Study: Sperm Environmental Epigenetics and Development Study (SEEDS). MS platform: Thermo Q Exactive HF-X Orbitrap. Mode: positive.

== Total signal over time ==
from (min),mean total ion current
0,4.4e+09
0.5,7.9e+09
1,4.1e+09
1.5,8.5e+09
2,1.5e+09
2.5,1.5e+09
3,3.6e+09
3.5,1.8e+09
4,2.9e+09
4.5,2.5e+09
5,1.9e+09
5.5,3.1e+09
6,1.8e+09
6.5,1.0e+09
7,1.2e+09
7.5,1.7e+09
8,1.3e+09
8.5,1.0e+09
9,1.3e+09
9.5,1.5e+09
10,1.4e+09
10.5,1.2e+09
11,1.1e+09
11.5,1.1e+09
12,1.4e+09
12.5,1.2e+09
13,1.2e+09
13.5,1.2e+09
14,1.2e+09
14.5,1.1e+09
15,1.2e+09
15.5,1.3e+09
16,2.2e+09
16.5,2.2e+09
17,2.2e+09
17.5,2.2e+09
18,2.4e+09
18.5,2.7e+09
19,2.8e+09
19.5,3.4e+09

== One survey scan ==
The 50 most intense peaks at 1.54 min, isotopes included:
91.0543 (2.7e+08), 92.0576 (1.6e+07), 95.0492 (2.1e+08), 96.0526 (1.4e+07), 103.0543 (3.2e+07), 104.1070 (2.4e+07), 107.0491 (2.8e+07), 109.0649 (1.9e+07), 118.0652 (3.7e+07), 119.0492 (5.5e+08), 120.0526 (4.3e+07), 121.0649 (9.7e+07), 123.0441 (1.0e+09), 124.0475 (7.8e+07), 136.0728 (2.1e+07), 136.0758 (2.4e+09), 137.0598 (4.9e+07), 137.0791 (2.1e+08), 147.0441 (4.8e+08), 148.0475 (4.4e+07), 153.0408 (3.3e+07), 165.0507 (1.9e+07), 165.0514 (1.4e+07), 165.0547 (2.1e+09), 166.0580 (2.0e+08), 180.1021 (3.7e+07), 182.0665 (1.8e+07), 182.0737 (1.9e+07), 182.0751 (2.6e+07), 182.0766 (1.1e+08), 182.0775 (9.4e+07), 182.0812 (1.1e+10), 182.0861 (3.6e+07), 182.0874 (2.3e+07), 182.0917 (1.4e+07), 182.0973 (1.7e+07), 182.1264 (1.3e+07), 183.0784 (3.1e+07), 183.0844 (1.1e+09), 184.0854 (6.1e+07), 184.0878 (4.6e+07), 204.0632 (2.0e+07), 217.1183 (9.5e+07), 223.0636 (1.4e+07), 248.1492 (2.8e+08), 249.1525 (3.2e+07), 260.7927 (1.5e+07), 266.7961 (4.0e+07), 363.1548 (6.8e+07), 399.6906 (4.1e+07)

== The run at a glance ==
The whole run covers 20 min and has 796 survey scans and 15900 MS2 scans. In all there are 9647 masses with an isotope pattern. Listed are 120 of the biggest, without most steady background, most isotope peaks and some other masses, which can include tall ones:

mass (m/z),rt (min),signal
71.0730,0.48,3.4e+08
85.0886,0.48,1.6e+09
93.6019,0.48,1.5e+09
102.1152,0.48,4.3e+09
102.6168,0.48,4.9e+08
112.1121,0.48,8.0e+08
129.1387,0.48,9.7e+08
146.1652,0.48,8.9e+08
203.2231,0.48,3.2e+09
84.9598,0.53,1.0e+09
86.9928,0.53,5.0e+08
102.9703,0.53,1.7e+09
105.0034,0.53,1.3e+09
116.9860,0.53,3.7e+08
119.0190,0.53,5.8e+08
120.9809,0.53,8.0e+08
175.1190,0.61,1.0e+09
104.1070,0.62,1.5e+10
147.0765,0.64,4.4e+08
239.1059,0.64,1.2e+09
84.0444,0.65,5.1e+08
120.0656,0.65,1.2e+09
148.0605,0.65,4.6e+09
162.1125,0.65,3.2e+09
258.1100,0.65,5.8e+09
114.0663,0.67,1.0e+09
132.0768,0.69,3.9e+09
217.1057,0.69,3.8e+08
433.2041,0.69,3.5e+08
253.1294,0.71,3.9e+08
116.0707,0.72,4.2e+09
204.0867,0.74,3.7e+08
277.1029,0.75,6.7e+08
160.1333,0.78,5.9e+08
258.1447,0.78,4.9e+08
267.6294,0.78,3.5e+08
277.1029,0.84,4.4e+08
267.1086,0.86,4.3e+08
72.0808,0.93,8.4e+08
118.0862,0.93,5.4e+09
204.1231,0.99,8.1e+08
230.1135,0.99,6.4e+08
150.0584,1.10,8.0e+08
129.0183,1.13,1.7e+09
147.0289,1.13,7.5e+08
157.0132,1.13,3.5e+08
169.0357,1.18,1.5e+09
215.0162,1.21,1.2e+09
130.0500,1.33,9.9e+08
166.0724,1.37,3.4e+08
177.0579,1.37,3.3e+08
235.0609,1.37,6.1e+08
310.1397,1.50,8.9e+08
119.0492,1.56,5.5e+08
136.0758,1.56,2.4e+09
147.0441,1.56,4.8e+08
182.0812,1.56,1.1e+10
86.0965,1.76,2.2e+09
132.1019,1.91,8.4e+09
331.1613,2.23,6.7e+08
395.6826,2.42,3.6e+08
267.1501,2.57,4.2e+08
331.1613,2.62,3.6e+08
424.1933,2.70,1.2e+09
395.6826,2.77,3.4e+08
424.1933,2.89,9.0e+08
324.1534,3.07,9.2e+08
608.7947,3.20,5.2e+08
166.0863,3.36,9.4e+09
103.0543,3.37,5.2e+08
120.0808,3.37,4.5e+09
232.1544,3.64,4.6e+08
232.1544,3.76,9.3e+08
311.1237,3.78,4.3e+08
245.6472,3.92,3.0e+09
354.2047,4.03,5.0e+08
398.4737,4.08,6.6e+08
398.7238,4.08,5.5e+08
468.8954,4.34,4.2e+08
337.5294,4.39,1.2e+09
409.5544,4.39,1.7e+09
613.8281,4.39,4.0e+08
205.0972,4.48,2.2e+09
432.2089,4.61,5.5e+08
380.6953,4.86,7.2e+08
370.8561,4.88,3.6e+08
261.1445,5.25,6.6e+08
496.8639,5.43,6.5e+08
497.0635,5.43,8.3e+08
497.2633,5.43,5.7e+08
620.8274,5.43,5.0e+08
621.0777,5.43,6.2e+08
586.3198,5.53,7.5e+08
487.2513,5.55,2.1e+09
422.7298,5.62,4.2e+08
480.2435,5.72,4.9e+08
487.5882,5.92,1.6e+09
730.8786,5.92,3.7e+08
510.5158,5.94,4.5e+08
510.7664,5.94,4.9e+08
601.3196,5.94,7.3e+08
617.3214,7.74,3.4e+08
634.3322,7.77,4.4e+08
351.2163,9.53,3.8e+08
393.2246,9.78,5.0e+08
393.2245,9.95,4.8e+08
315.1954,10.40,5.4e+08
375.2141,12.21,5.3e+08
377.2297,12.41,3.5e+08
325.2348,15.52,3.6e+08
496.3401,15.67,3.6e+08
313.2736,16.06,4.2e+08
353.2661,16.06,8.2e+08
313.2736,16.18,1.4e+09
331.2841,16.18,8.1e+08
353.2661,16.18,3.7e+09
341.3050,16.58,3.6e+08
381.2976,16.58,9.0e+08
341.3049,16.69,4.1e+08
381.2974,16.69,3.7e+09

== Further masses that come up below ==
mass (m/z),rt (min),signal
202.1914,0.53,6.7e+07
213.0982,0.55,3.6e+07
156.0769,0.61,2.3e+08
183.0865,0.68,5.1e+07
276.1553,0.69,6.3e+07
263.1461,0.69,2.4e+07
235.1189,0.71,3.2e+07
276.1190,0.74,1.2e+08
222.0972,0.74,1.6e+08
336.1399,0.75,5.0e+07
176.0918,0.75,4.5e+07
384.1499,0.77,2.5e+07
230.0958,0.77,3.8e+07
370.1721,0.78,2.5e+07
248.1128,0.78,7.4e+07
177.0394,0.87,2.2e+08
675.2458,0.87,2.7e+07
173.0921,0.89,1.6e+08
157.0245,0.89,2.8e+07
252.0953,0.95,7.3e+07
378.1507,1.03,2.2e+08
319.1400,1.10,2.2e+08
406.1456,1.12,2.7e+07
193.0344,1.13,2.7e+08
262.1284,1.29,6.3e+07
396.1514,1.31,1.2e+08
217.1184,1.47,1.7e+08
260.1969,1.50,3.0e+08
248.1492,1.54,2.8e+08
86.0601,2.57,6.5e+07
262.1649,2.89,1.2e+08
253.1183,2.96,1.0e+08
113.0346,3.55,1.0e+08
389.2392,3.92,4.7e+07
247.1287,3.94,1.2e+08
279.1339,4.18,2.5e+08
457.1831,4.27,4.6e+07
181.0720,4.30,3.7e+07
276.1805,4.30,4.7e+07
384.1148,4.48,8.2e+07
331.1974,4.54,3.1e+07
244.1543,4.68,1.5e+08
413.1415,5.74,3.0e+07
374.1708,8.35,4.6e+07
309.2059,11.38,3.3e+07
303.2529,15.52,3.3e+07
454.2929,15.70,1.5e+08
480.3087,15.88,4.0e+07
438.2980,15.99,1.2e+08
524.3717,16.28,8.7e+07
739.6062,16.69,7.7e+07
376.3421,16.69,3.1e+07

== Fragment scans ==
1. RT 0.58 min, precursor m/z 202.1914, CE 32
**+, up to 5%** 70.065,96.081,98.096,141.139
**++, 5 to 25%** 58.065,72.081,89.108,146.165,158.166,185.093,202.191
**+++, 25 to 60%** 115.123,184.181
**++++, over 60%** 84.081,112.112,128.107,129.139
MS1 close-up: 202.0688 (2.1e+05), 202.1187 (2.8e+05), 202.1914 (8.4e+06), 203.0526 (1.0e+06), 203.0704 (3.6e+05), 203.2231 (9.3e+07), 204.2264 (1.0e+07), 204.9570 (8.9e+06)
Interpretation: [M+H]+ of C10H23N3O; best candidate, uncertain: 3-[4-(3-aminopropylamino)butylamino]propanal, NCCCNCCCCNCCC=O.
Assigned peaks: 202.191 C10H24N3O+ precursor | 184.181 C10H22N3+ (loss of H2O) | 158.166 C8H20N3+ (loss of C2H4O) | 146.165 C7H20N3+ (loss of C3H4O) | 129.139 C7H17N2+ (loss of C3H7NO) | 128.107 C7H14NO+ (loss of C3H10N2) | 115.123 C6H15N2+ (loss of C4H9NO) | 112.112 C7H14N+ (loss of C3H10N2O) | 89.108 C4H13N2+ | 84.081 C5H10N+ | 72.081 C4H10N+ | 58.065 C3H8N+
Chance of each structure for C10H23N3O [M+H]+: 3-[4-(3-aminopropylamino)butylamino]propanal, NCCCNCCCCNCCC=O, p=0.64 | other, p=0.36

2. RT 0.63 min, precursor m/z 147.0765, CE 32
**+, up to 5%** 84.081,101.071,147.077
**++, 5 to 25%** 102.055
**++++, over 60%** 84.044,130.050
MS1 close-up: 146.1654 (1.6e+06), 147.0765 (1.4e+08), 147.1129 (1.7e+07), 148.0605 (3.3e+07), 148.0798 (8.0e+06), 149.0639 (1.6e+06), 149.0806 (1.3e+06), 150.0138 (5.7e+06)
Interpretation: Glutamine, C5H10N2O3, [M+H]+, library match (level 2). SMILES N=C(O)CCC(N)C(=O)O Stereochemistry is not determined. (Organic acids and derivatives / Carboxylic acids and derivatives).
Assigned peaks: 147.077 C5H11N2O3+ precursor | 130.050 C5H8NO3+ (loss of NH3) | 102.055 C4H8NO2+ (loss of CH3NO) | 101.071 C4H9N2O+ (loss of CH2O2) | 84.044 C4H6NO+ (loss of CH5NO2)

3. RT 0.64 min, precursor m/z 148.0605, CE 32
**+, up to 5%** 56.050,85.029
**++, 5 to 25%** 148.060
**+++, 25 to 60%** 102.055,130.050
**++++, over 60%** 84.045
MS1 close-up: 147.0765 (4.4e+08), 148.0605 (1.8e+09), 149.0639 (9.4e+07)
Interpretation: [M+H]+, C5H9NO4, NC(CCC(=O)O)C(=O)O, glutamic acid [level 2]. Belongs to Carboxylic acids and derivatives.
Assigned peaks: 148.060 C5H10NO4+ precursor | 130.050 C5H8NO3+ (loss of H2O) | 102.055 C4H8NO2+ (loss of CH2O2) | 85.029 C4H5O2+ (loss of CH5NO2) | 84.045 C4H6NO+ (loss of CH2O2 + H2O) | 56.050 C3H6N+ (loss of C2H4O4)

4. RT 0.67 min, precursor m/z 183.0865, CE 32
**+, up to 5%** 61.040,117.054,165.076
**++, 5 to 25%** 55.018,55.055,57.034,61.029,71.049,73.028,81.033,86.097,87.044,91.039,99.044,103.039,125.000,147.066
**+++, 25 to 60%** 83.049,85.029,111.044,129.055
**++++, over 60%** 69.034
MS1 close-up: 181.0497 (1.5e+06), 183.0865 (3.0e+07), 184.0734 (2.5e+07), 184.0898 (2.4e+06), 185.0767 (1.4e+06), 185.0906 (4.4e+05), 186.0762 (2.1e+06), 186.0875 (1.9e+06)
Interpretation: Formula C6H14O6, ion [M+H]+. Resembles Mannitol (OC(CO)C(O)C(O)C(O)CO) but not peak for peak; possibly an isomer. (Organic oxygen compounds > Organooxygen compounds).
Assigned peaks: 165.076 C6H13O5+ (loss of H2O) | 147.066 C6H11O4+ (loss of 2 H2O) | 129.055 C6H9O3+ (loss of 3 H2O) | 117.054 C5H9O3+ | 111.044 C6H7O2+ | 103.039 C4H7O3+ | 99.044 C5H7O2+ | 91.039 C3H7O3+ (loss of C3H8O3) | 87.044 C4H7O2+ | 85.029 C4H5O2+ | 83.049 C5H7O+ | 81.033 C5H5O+ | 73.028 C3H5O2+ | 71.049 C4H7O+ | 69.034 C4H5O+ | 61.029 C2H5O2+ | 57.034 C3H5O+ | 55.055 C4H7+ | 55.018 C3H3O+

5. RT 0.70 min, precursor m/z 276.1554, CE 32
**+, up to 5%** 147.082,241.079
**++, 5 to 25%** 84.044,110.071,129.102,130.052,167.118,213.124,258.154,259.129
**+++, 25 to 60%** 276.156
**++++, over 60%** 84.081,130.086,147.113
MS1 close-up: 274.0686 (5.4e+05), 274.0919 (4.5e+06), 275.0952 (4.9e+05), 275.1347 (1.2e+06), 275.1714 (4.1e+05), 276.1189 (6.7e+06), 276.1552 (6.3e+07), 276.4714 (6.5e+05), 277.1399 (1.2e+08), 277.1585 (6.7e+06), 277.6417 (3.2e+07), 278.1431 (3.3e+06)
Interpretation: C11H21N3O5, [M+H]+, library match (level 2). SMILES NC(CCCCNC(=O)CCC(N)C(=O)O)C(=O)O. Class: Organic acids and derivatives / Carboxylic acids and derivatives.
Assigned peaks: 276.156 C11H22N3O5+ precursor | 259.129 C11H19N2O5+ (loss of NH3) | 213.124 C10H17N2O3+ (loss of CH5NO2) | 167.118 C9H15N2O+ | 147.113 C6H15N2O2+ (piece *NCCCCC(N)C(=O)O) | 130.086 C6H12NO2+ (piece *CCCCC(N)C(=O)O) | 130.052 C8H6N2+• | 129.102 C6H13N2O+ | 84.081 C5H10N+ | 84.044 C4H6NO+

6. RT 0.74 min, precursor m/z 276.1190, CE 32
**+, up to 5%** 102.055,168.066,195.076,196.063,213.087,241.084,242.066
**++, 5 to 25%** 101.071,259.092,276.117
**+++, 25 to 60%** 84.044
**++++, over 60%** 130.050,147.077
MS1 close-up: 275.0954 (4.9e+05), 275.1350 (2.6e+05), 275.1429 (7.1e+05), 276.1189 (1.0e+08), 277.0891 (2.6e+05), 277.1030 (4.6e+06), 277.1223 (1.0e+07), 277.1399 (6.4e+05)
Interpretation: Neutral formula C10H17N3O6 ([M+H]+); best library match gamma-Glutamylglutamine, SMILES NC(=O)CCC(NC(=O)CCC(N)C(=O)O)C(=O)O. Ambiguous: Glu-Gln (NC(=O)CCC(NC(=O)C(N)CCC(=O)O)C(=O)O) fits too. Belongs to Carboxylic acids and derivatives.
Assigned peaks: 276.117 C10H18N3O6+ precursor | 213.087 C9H13N2O4+ (loss of CH5NO2) | 195.076 C9H11N2O3+ | 168.066 C8H10NO3+ | 147.077 C5H11N2O3+ | 130.050 C5H8NO3+ | 102.055 C4H8NO2+ | 101.071 C4H9N2O+ | 84.044 C4H6NO+

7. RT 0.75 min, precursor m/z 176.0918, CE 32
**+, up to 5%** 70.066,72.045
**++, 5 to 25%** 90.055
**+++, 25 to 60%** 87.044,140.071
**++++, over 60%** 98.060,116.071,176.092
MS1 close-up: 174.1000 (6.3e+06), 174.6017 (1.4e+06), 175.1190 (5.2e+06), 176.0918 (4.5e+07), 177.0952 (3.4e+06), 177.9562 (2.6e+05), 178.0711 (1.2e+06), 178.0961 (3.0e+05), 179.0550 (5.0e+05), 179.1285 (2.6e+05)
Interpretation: Likely Spermidic acid, O=C(O)CCCNCCC(=O)O (C7H13NO4, [M+H]+). Likely class: Carboxylic acids and derivatives.
Assigned peaks: 176.092 C7H14NO4+ precursor | 140.071 C7H10NO2+ (loss of 2 H2O) | 116.071 C5H10NO2+ (loss of C2H4O2) | 98.060 C5H8NO+ (loss of C2H6O3) | 90.055 C3H8NO2+ (loss of C4H6O2) | 87.044 C4H7O2+ (piece *CCCC(=O)O)
Chance of each structure for C7H13NO4 [M+H]+: Spermidic acid, O=C(O)CCCNCCC(=O)O, p=0.71 | other, p=0.29

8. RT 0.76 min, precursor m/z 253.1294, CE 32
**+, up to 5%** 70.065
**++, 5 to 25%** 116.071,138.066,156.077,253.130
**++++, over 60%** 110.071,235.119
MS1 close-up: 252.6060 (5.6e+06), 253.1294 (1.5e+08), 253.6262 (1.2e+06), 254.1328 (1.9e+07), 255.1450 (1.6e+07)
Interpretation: Tentatively Histidylproline, NC(Cc1c[nH]cn1)C(=O)N1CCCC1C(=O)O or a related isomer (C11H16N4O3, [M+H]+). Likely class: Carboxylic acids and derivatives.
Assigned peaks: 253.130 C11H17N4O3+ precursor | 235.119 C11H15N4O2+ (loss of H2O) | 156.077 C6H10N3O2+ (loss of C5H7NO) | 138.066 C6H8N3O+ | 116.071 C5H10NO2+ | 110.071 C5H8N3+

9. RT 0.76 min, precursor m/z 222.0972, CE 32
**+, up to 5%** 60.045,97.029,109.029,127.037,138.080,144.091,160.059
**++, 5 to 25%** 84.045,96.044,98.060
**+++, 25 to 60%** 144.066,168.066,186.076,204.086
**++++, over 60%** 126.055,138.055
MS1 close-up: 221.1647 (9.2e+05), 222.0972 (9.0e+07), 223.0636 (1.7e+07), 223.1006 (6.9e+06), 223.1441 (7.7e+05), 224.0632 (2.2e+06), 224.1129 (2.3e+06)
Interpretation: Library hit: N-acetylglucosamine; C8H15NO6; [M+H]+; CC(O)=NC1C(O)OC(CO)C(O)C1O. Alternative with the same formula: N-Acetyl-D-Mannosamine (CC(O)=NC(C=O)C(O)C(O)C(O)CO). Compound class: Organic oxygen compounds / Organooxygen compounds.
Assigned peaks: 204.086 C8H14NO5+ (loss of H2O) | 186.076 C8H12NO4+ (loss of 2 H2O) | 168.066 C8H10NO3+ (loss of 3 H2O) | 144.066 C6H10NO3+ (loss of C2H6O3) | 138.055 C7H8NO2+ | 126.055 C6H8NO2+ | 109.029 C6H5O2+ | 98.060 C5H8NO+ | 97.029 C5H5O2+ | 96.044 C5H6NO+ | 84.045 C4H6NO+ | 60.045 C2H6NO+

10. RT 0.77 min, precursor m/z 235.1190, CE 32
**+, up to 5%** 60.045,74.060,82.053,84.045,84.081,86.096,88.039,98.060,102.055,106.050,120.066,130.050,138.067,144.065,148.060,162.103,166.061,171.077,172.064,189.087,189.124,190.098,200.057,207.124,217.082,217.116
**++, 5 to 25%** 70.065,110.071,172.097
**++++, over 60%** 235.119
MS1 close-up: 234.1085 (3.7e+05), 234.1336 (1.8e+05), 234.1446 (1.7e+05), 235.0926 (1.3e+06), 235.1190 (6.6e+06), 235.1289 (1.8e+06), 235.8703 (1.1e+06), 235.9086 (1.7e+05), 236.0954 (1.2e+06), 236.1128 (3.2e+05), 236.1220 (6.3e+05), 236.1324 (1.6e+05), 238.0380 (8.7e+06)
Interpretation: Appears at about the same time as scan 8, whose fragments include this mass, so it may be a piece formed before the scan. Without that clue: Likely Cyclo(his-pro), O=C1C(Cc2cnc[nH]2)N=C(O)C2CCCN12 (C11H14N4O2, [M+H]+). Likely class: Carboxylic acids and derivatives.
Assigned peaks: 235.119 C11H15N4O2+ precursor | 207.124 C10H15N4O+ (loss of CO) | 166.061 C7H8N3O2+ (loss of C4H7N) | 162.103 C9H12N3+ (loss of C2H3NO2) | 138.067 C6H8N3O+ (loss of C5H7NO) | 110.071 C5H8N3+ histidine immonium | 102.055 C4H8NO2+ | 86.096 C5H12N+ | 84.081 C5H10N+ | 84.045 C4H6NO+ | 70.065 C4H8N+ pyrrolinium (proline/pyrrolidine immonium) | 60.045 C2H6NO+
Chance of each structure for C11H14N4O2 [M+H]+: Cyclo(his-pro), O=C1C(Cc2cnc[nH]2)N=C(O)C2CCCN12, p=0.86 | other, p=0.14

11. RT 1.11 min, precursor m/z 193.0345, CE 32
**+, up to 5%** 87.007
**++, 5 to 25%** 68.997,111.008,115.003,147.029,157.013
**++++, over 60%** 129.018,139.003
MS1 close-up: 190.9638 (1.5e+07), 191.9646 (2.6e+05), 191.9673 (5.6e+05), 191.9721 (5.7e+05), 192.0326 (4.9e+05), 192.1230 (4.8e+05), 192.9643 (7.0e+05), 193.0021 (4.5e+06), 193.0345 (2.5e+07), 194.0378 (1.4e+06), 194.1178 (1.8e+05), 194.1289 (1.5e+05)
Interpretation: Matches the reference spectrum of Citric acid. Formula C6H8O7, ion [M+H]+, structure O=C(O)CC(O)(CC(=O)O)C(=O)O. Belongs to Organic acids and derivatives > Carboxylic acids and derivatives.
Assigned peaks: 157.013 C6H5O5+ (loss of 2 H2O) | 147.029 C5H7O5+ (loss of CH2O2) | 129.018 C5H5O4+ (loss of CH2O2 + H2O) | 115.003 C4H3O4+ (loss of C2H6O3) | 111.008 C5H3O3+ | 87.007 C3H3O3+ | 68.997 C3HO2+

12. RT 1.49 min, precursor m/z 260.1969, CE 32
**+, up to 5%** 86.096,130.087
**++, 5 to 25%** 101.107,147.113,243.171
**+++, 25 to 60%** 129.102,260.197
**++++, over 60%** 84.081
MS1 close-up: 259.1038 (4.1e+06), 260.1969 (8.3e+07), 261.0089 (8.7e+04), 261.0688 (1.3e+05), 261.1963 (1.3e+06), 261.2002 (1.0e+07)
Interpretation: Putatively H-Lys-Leu-OH (C12H25N3O3, [M+H]+): CC(C)CC(NC(=O)C(N)CCCCN)C(=O)O The isomer Lysyl-Isoleucine (CCC(C)C(NC(=O)C(N)CCCCN)C(=O)O) fits about as well. Compound class: Carboxylic acids and derivatives.
Assigned peaks: 260.197 C12H26N3O3+ precursor | 243.171 C12H23N2O3+ (loss of NH3) | 147.113 C6H15N2O2+ | 130.087 C6H12NO2+ | 129.102 C6H13N2O+ | 101.107 C5H13N2+ | 86.096 C5H12N+ | 84.081 C5H10N+

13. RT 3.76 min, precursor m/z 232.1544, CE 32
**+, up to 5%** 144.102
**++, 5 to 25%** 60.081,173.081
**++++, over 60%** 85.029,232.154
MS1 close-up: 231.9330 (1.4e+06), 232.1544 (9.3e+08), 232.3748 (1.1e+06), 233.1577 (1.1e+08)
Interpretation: [M]+ of CAR 4:0, C11H22NO4; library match, given at the level the spectrum supports. Compound class: acylcarnitine.
Assigned peaks: 232.154 C11H22NO4+ precursor | 173.081 C8H13O4+ (loss of C3H9N) | 144.102 C7H14NO2+ (loss of C4H8O2) | 85.029 C4H5O2+ | 60.081 C3H10N+

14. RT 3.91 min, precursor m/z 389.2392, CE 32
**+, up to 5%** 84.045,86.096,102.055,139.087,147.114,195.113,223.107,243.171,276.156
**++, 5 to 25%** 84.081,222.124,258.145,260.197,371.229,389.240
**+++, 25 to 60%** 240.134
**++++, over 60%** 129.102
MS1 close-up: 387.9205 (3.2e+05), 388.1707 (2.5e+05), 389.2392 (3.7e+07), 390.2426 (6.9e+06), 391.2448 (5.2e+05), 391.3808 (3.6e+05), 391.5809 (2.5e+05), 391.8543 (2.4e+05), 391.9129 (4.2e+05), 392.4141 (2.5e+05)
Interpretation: Tentatively Glu-Lys-Leu, CC(C)CC(NC(=O)C(CCCCN)NC(=O)C(N)CCC(=O)O)C(=O)O or a related isomer (C17H32N4O6, [M+H]+). Likely class: Polypeptides.
Assigned peaks: 389.240 C17H33N4O6+ precursor | 371.229 C17H31N4O5+ (loss of H2O) | 260.197 C12H26N3O3+ | 258.145 C11H20N3O4+ | 240.134 C11H18N3O3+ | 129.102 C6H13N2O+ | 84.081 C5H10N+
Chance of each structure for C17H32N4O6 [M+H]+: Glu-Lys-Leu, CC(C)CC(NC(=O)C(CCCCN)NC(=O)C(N)CCC(=O)O)C(=O)O, p=0.09 | Glu-Lys-Ile, CCC(C)C(NC(=O)C(CCCCN)NC(=O)C(N)CCC(=O)O)C(=O)O, p=0.05 | other, p=0.86

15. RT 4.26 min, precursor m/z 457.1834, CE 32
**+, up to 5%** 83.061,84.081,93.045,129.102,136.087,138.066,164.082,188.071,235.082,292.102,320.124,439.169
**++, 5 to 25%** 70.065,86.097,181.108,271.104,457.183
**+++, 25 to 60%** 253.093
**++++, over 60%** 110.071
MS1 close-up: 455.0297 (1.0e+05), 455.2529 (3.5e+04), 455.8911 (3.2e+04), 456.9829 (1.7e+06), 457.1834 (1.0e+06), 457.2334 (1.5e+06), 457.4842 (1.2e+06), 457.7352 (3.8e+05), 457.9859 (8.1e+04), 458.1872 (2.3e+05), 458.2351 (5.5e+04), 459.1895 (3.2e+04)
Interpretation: [M+H]+ of C21H24N6O6; probably NC(Cc1cnc[nH]1)C(=O)NC(CC(=O)O)C(=O)NC(Cc1c[nH]c2ccccc12)C(=O)O or a near isomer. Likely class: Polypeptides. The spectrum may be mixed.
Assigned peaks: 457.183 C21H25N6O6+ precursor | 320.124 C15H18N3O5+ | 271.104 C10H15N4O5+ | 253.093 C10H13N4O4+ | 181.108 C8H13N4O+ | 138.066 C6H8N3O+ | 136.087 C7H10N3+ | 110.071 C5H8N3+ | 86.097 C5H12N+ | 70.065 C4H8N+

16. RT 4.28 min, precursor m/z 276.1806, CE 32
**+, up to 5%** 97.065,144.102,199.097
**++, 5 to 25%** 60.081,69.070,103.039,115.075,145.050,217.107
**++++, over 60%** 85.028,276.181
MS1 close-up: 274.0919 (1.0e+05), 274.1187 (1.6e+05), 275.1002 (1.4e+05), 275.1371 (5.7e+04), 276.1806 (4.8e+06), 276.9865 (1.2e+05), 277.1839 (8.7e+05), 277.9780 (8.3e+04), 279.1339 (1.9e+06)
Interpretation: Level 3: CAR 6:0;O | C13H25NO5 | [M+H]+. Only the carbons, unsaturation and extra oxygens of the chain are known.
Assigned peaks: 276.181 C13H26NO5+ precursor | 217.107 C10H17O5+ (loss of C3H9N) | 199.097 C10H15O4+ | 145.050 C6H9O4+ | 144.102 C7H14NO2+ | 115.075 C6H11O2+ | 103.039 C4H7O3+ | 85.028 C4H5O2+ | 69.070 C5H9+ | 60.081 C3H10N+

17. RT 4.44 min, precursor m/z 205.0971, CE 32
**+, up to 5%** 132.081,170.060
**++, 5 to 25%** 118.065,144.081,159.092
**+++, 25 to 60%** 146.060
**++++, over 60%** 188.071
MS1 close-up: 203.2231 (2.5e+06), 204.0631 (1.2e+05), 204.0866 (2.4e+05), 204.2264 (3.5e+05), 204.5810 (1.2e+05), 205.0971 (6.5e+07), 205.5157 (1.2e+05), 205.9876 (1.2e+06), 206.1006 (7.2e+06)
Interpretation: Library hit: Tryptophan; C11H12N2O2; [M+H]+; NC(Cc1c[nH]c2ccccc12)C(=O)O. The spectrum does not separate it from O=C(O)CNCc1c[nH]c2ccccc12. Compound class: Organoheterocyclic compounds > Indoles and derivatives.
Assigned peaks: 188.071 C11H10NO2+ (loss of NH3) | 170.060 C11H8NO+ (loss of H2O + NH3) | 159.092 C10H11N2+ (loss of CH2O2) | 146.060 C9H8NO+ (loss of C2H5NO) | 144.081 C10H10N+ (loss of CH3NO2) | 132.081 C9H10N+ (loss of C2H3NO2) | 118.065 C8H8N+ (loss of C3H5NO2)

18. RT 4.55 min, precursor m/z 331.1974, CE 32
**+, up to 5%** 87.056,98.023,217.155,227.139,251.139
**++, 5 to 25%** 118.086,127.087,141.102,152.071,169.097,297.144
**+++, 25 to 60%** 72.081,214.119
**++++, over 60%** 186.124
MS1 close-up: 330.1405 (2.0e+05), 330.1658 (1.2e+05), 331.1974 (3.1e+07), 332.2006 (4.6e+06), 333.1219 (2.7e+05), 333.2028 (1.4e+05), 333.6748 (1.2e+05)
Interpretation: Tentatively Asn-Val-Val, CC(C)C(NC(=O)C(NC(=O)C(N)CC(N)=O)C(C)C)C(=O)O or a related isomer (C14H26N4O5, [M+H]+). This scan alone may not settle the call.
Assigned peaks: 214.119 C9H16N3O3+ | 186.124 C8H16N3O2+ | 169.097 C8H13N2O2+ | 152.071 C8H10NO2+ | 141.102 C7H13N2O+ | 127.087 C6H11N2O+ | 118.086 C5H12NO2+ | 72.081 C4H10N+

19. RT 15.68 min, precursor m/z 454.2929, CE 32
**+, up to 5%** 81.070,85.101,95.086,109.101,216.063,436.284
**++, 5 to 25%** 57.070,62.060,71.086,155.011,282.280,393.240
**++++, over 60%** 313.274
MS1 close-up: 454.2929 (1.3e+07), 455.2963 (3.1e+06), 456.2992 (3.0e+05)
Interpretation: LPE 16:0, C21H44NO7P, [M+H]+; lysophosphatidylethanolamine by its class-specific fragments.
Assigned peaks: 393.240 C19H38O6P+ (loss of C2H7NO) | 313.274 C19H37O3+ | 282.280 C18H36NO+ | 155.011 C3H8O5P+ | 71.086 C5H11+ | 62.060 C2H8NO+ | 57.070 C4H9+

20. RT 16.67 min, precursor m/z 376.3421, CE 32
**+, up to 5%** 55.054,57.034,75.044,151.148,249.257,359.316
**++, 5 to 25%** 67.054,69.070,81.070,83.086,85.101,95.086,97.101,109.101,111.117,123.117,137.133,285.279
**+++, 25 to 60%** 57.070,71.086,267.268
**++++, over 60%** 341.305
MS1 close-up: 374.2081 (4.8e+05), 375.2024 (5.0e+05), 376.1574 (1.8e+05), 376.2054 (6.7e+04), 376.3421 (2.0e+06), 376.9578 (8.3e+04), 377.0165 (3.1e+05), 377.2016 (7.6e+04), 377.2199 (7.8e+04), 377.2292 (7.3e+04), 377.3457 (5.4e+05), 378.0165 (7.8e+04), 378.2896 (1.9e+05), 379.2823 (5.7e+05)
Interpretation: Level 3: C21H42O4 | [M+NH4]+ | MG 18:0 or isomer. Class: monoacylglycerol.
Assigned peaks: 341.305 C21H41O3+ (loss of H2O + NH3) | 285.279 C18H37O2+ (loss of C3H9NO2) | 267.268 C18H35O+ | 249.257 C18H33+ | 151.148 C11H19+ | 137.133 C10H17+ | 123.117 C9H15+ | 111.117 C8H15+ | 109.101 C8H13+ | 97.101 C7H13+ | 95.086 C7H11+ | 85.101 C6H13+ | 83.086 C6H11+ | 81.070 C6H9+ | 75.044 C3H7O2+ | 71.086 C5H11+

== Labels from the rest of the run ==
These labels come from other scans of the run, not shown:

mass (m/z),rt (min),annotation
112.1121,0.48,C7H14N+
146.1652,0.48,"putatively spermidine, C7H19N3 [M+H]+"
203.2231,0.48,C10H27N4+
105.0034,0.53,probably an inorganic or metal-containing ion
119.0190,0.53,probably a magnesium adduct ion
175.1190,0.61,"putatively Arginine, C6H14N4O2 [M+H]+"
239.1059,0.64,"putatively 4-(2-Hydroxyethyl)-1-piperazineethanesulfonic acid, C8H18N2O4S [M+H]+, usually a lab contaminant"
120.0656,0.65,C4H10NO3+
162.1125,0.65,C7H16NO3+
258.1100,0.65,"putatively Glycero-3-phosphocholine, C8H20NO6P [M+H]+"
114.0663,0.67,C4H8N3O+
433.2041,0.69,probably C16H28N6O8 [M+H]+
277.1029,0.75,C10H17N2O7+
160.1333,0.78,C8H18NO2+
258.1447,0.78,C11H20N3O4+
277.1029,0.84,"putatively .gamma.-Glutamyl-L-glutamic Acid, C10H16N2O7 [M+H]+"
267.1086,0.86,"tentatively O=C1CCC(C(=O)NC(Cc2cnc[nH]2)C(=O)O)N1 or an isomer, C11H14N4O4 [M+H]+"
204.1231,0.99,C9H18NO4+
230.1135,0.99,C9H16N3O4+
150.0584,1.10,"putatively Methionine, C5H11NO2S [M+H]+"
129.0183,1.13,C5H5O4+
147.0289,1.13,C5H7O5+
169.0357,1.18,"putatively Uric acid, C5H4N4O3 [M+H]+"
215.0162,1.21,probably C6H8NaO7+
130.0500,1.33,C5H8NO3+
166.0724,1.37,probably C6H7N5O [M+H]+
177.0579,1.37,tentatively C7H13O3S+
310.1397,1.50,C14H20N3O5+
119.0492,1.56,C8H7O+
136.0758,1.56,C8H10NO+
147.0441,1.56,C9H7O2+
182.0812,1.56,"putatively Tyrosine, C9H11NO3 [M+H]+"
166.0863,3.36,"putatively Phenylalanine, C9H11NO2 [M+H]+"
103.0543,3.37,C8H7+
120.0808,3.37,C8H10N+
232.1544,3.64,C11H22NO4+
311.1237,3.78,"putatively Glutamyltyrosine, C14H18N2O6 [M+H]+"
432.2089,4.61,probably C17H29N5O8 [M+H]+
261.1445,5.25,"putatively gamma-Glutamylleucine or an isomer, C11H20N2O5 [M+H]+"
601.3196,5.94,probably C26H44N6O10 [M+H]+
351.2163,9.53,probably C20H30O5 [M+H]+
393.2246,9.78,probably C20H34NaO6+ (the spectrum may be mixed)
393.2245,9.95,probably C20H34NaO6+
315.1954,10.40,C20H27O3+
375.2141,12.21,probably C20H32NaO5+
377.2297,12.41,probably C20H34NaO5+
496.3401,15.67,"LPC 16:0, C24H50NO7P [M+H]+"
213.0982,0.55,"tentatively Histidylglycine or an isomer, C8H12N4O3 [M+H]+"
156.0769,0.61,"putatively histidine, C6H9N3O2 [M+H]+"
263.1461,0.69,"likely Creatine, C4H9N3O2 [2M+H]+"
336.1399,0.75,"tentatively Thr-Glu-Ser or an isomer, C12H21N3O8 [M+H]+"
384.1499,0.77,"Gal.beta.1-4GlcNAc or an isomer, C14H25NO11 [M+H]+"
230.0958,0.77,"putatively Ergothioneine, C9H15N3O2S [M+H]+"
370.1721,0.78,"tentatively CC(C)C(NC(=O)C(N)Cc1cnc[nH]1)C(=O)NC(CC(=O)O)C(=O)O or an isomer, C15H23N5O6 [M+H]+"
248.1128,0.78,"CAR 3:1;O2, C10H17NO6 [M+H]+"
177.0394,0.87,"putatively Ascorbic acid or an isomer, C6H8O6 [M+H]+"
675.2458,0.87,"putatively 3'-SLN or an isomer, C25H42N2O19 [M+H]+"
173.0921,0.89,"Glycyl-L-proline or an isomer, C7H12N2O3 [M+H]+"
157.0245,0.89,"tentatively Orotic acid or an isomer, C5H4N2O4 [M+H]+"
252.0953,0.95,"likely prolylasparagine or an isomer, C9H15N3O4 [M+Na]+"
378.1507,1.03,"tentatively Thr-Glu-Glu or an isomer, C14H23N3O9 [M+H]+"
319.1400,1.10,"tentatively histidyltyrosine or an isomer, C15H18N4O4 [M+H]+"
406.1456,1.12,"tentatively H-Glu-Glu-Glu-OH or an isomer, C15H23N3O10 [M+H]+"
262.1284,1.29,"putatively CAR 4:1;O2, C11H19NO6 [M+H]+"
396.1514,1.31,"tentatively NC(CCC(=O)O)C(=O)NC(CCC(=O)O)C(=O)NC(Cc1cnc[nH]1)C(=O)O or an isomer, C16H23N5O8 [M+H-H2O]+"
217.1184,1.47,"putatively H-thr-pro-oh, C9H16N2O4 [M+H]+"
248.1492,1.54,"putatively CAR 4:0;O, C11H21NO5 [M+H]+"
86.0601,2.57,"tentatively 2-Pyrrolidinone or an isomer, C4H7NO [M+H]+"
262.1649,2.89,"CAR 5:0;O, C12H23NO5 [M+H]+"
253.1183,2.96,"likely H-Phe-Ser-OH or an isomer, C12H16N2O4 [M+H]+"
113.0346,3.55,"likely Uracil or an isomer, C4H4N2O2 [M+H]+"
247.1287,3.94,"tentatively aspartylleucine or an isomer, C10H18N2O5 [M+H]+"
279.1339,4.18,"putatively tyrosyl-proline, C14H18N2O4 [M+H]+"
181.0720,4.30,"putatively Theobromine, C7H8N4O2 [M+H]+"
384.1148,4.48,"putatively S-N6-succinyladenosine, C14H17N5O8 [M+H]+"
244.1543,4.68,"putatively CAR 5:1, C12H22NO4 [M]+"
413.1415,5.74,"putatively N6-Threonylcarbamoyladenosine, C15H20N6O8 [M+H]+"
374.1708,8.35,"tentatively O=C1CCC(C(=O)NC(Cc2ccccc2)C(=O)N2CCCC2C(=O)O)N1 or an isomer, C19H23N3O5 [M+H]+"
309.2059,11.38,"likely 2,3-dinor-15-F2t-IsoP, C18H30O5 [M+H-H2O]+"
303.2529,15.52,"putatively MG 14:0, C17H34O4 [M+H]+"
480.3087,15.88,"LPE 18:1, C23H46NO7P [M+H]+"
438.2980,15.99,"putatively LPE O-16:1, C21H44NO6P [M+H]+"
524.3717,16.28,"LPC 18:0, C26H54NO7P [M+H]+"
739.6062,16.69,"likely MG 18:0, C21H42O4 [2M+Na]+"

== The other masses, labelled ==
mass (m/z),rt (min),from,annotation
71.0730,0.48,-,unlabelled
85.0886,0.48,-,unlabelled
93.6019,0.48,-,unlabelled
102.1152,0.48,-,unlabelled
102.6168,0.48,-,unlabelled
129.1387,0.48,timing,probably [M+H-NH3]+ of the molecule that gives 146.1652 (putatively spermidine)
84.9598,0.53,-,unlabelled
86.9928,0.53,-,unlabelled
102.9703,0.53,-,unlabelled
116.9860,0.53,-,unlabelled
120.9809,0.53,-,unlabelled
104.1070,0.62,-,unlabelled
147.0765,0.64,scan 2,"putatively Glutamine, C5H10N2O3 [M+H]+"
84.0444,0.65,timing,probably an in-source fragment of the molecule that gives 148.0605 (putatively glutamic acid)
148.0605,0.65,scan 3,"putatively glutamic acid, C5H9NO4 [M+H]+"
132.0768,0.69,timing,probably [M+H]+ of the molecule that gives 263.1461 (likely Creatine)
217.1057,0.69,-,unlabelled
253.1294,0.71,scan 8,"tentatively Histidylproline or an isomer, C11H16N4O3 [M+H]+"
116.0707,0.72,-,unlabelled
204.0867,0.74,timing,probably [M+H-H2O]+ of the molecule that gives 222.0972 (putatively N-acetylglucosamine or an isomer)
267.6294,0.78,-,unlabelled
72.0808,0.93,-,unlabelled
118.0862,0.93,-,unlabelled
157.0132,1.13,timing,probably [M+H-2H2O]+ of the molecule that gives 193.0344 (putatively Citric acid)
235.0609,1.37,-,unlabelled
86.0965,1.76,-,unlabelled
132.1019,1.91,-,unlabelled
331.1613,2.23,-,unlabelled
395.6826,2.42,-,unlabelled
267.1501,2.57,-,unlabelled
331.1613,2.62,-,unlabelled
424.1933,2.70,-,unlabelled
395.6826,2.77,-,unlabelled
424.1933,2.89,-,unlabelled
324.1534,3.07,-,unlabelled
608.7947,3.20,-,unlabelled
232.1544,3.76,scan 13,"putatively CAR 4:0, C11H22NO4 [M]+"
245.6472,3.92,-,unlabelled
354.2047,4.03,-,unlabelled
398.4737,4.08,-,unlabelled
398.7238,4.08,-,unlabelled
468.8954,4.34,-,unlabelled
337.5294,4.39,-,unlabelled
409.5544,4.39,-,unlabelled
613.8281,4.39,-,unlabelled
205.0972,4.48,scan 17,"putatively Tryptophan or an isomer, C11H12N2O2 [M+H]+"
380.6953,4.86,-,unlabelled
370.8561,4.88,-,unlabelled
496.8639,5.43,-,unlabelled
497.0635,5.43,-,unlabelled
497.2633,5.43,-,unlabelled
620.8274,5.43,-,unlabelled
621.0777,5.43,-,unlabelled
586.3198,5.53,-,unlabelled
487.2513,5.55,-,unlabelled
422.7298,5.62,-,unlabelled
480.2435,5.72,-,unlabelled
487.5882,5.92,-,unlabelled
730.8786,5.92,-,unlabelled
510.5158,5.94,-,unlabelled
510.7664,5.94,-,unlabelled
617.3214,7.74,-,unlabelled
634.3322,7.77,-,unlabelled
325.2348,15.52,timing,probably [M+Na]+ of the molecule that gives 303.2529 (putatively MG 14:0)
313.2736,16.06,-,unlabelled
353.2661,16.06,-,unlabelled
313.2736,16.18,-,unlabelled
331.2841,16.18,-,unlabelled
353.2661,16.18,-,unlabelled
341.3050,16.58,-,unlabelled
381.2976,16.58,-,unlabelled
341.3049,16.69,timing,probably [M+H-H2O]+ of the molecule that gives 739.6062 (likely MG 18:0)
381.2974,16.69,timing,probably [M+Na]+ of the molecule that gives 739.6062 (likely MG 18:0)
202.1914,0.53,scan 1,"tentatively 3-[4-(3-aminopropylamino)butylamino]propanal, C10H23N3O [M+H]+"
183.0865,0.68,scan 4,"tentatively Mannitol or an isomer, C6H14O6 [M+H]+"
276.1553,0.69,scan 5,"putatively NC(CCCCNC(=O)CCC(N)C(=O)O)C(=O)O, C11H21N3O5 [M+H]+"
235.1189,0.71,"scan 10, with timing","likely Cyclo(his-pro), C11H14N4O2 [M+H]+, though it may just be an in-source fragment of the molecule that gives 253.1294 (tentatively Histidylproline or an isomer)"
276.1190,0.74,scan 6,"putatively gamma-Glutamylglutamine or an isomer, C10H17N3O6 [M+H]+"
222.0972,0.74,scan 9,"putatively N-acetylglucosamine or an isomer, C8H15NO6 [M+H]+"
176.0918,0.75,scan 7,"likely Spermidic acid, C7H13NO4 [M+H]+"
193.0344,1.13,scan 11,"putatively Citric acid, C6H8O7 [M+H]+"
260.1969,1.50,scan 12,"putatively H-Lys-Leu-OH or an isomer, C12H25N3O3 [M+H]+"
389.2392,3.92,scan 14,"tentatively Glu-Lys-Leu or an isomer, C17H32N4O6 [M+H]+"
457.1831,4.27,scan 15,"likely NC(Cc1cnc[nH]1)C(=O)NC(CC(=O)O)C(=O)NC(Cc1c[nH]c2ccccc12)C(=O)O or an isomer, C21H24N6O6 [M+H]+ (the spectrum may be mixed)"
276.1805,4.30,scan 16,"CAR 6:0;O, C13H25NO5 [M+H]+"
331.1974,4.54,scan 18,"tentatively Asn-Val-Val or an isomer, C14H26N4O5 [M+H]+"
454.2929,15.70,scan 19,"LPE 16:0, C21H44NO7P [M+H]+"
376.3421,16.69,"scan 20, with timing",probably [M+NH4]+ of the molecule that gives 739.6062 (likely MG 18:0)

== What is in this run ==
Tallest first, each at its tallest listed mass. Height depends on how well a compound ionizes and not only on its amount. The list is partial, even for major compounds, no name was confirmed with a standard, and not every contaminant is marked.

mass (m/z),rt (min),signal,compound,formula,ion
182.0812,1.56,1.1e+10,putatively Tyrosine,C9H11NO3,[M+H]+
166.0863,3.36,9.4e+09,putatively Phenylalanine,C9H11NO2,[M+H]+
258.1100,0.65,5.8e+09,putatively Glycero-3-phosphocholine,C8H20NO6P,[M+H]+
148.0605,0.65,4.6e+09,putatively glutamic acid,C5H9NO4,[M+H]+
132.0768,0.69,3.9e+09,likely Creatine,C4H9N3O2,probably [M+H]+
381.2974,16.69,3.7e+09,likely MG 18:0,C21H42O4,probably [M+Na]+
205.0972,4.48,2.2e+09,putatively Tryptophan or an isomer,C11H12N2O2,[M+H]+
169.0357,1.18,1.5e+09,putatively Uric acid,C5H4N4O3,[M+H]+
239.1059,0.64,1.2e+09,"putatively 4-(2-Hydroxyethyl)-1-piperazineethanesulfonic acid, usually a lab contaminant",C8H18N2O4S,[M+H]+
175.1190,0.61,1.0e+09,putatively Arginine,C6H14N4O2,[M+H]+
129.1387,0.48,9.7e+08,putatively spermidine,C7H19N3,probably [M+H-NH3]+
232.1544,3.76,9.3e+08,putatively CAR 4:0,C11H22NO4,[M]+
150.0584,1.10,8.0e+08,putatively Methionine,C5H11NO2S,[M+H]+
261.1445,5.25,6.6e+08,putatively gamma-Glutamylleucine or an isomer,C11H20N2O5,[M+H]+
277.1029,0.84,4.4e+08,putatively .gamma.-Glutamyl-L-glutamic Acid,C10H16N2O7,[M+H]+
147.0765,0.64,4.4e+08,putatively Glutamine,C5H10N2O3,[M+H]+
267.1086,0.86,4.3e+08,tentatively O=C1CCC(C(=O)NC(Cc2cnc[nH]2)C(=O)O)N1 or an isomer,C11H14N4O4,[M+H]+
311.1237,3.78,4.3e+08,putatively Glutamyltyrosine,C14H18N2O6,[M+H]+
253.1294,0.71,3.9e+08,tentatively Histidylproline or an isomer,C11H16N4O3,[M+H]+
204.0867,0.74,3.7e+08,putatively N-acetylglucosamine or an isomer,C8H15NO6,probably [M+H-H2O]+
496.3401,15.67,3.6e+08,LPC 16:0,C24H50NO7P,[M+H]+
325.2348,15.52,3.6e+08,putatively MG 14:0,C17H34O4,probably [M+Na]+
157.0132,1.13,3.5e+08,putatively Citric acid,C6H8O7,probably [M+H-2H2O]+
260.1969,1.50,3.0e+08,putatively H-Lys-Leu-OH or an isomer,C12H25N3O3,[M+H]+
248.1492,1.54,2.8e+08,putatively CAR 4:0;O,C11H21NO5,[M+H]+
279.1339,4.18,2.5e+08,putatively tyrosyl-proline,C14H18N2O4,[M+H]+
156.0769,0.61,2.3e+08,putatively histidine,C6H9N3O2,[M+H]+
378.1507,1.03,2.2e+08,tentatively Thr-Glu-Glu or an isomer,C14H23N3O9,[M+H]+
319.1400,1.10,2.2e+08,tentatively histidyltyrosine or an isomer,C15H18N4O4,[M+H]+
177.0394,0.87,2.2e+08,putatively Ascorbic acid or an isomer,C6H8O6,[M+H]+
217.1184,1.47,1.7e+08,putatively H-thr-pro-oh,C9H16N2O4,[M+H]+
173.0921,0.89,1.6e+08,Glycyl-L-proline or an isomer,C7H12N2O3,[M+H]+
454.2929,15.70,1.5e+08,LPE 16:0,C21H44NO7P,[M+H]+
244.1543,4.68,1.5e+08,putatively CAR 5:1,C12H22NO4,[M]+
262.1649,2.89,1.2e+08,CAR 5:0;O,C12H23NO5,[M+H]+
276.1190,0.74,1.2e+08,putatively gamma-Glutamylglutamine or an isomer,C10H17N3O6,[M+H]+
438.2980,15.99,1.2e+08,putatively LPE O-16:1,C21H44NO6P,[M+H]+
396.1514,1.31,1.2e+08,tentatively NC(CCC(=O)O)C(=O)NC(CCC(=O)O)C(=O)NC(Cc1cnc[nH]1)C(=O)O or an isomer,C16H23N5O8,[M+H-H2O]+
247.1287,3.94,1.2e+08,tentatively aspartylleucine or an isomer,C10H18N2O5,[M+H]+
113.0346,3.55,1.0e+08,likely Uracil or an isomer,C4H4N2O2,[M+H]+
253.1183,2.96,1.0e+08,likely H-Phe-Ser-OH or an isomer,C12H16N2O4,[M+H]+
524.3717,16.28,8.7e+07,LPC 18:0,C26H54NO7P,[M+H]+
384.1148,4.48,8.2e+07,putatively S-N6-succinyladenosine,C14H17N5O8,[M+H]+
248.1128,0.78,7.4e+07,CAR 3:1;O2,C10H17NO6,[M+H]+
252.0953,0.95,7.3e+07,likely prolylasparagine or an isomer,C9H15N3O4,[M+Na]+
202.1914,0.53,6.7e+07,tentatively 3-[4-(3-aminopropylamino)butylamino]propanal,C10H23N3O,[M+H]+
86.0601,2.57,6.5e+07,tentatively 2-Pyrrolidinone or an isomer,C4H7NO,[M+H]+
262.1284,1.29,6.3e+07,putatively CAR 4:1;O2,C11H19NO6,[M+H]+
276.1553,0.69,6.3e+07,putatively NC(CCCCNC(=O)CCC(N)C(=O)O)C(=O)O,C11H21N3O5,[M+H]+
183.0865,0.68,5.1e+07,tentatively Mannitol or an isomer,C6H14O6,[M+H]+
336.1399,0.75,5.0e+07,tentatively Thr-Glu-Ser or an isomer,C12H21N3O8,[M+H]+
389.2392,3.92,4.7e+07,tentatively Glu-Lys-Leu or an isomer,C17H32N4O6,[M+H]+
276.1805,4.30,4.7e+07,CAR 6:0;O,C13H25NO5,[M+H]+
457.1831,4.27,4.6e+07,likely NC(Cc1cnc[nH]1)C(=O)NC(CC(=O)O)C(=O)NC(Cc1c[nH]c2ccccc12)C(=O)O or an isomer (the spectrum may be mixed),C21H24N6O6,[M+H]+
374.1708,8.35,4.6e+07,tentatively O=C1CCC(C(=O)NC(Cc2ccccc2)C(=O)N2CCCC2C(=O)O)N1 or an isomer,C19H23N3O5,[M+H]+
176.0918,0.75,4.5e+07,likely Spermidic acid,C7H13NO4,[M+H]+
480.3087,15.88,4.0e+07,LPE 18:1,C23H46NO7P,[M+H]+
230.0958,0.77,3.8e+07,putatively Ergothioneine,C9H15N3O2S,[M+H]+
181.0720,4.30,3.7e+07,putatively Theobromine,C7H8N4O2,[M+H]+
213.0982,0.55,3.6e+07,tentatively Histidylglycine or an isomer,C8H12N4O3,[M+H]+
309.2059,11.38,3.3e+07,"likely 2,3-dinor-15-F2t-IsoP",C18H30O5,[M+H-H2O]+
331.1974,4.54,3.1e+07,tentatively Asn-Val-Val or an isomer,C14H26N4O5,[M+H]+
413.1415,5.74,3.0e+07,putatively N6-Threonylcarbamoyladenosine,C15H20N6O8,[M+H]+
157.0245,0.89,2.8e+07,tentatively Orotic acid or an isomer,C5H4N2O4,[M+H]+
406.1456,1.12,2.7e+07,tentatively H-Glu-Glu-Glu-OH or an isomer,C15H23N3O10,[M+H]+
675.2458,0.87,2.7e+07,putatively 3'-SLN or an isomer,C25H42N2O19,[M+H]+
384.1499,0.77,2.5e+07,Gal.beta.1-4GlcNAc or an isomer,C14H25NO11,[M+H]+
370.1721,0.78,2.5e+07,tentatively CC(C)C(NC(=O)C(N)Cc1cnc[nH]1)C(=O)NC(CC(=O)O)C(=O)O or an isomer,C15H23N5O6,[M+H]+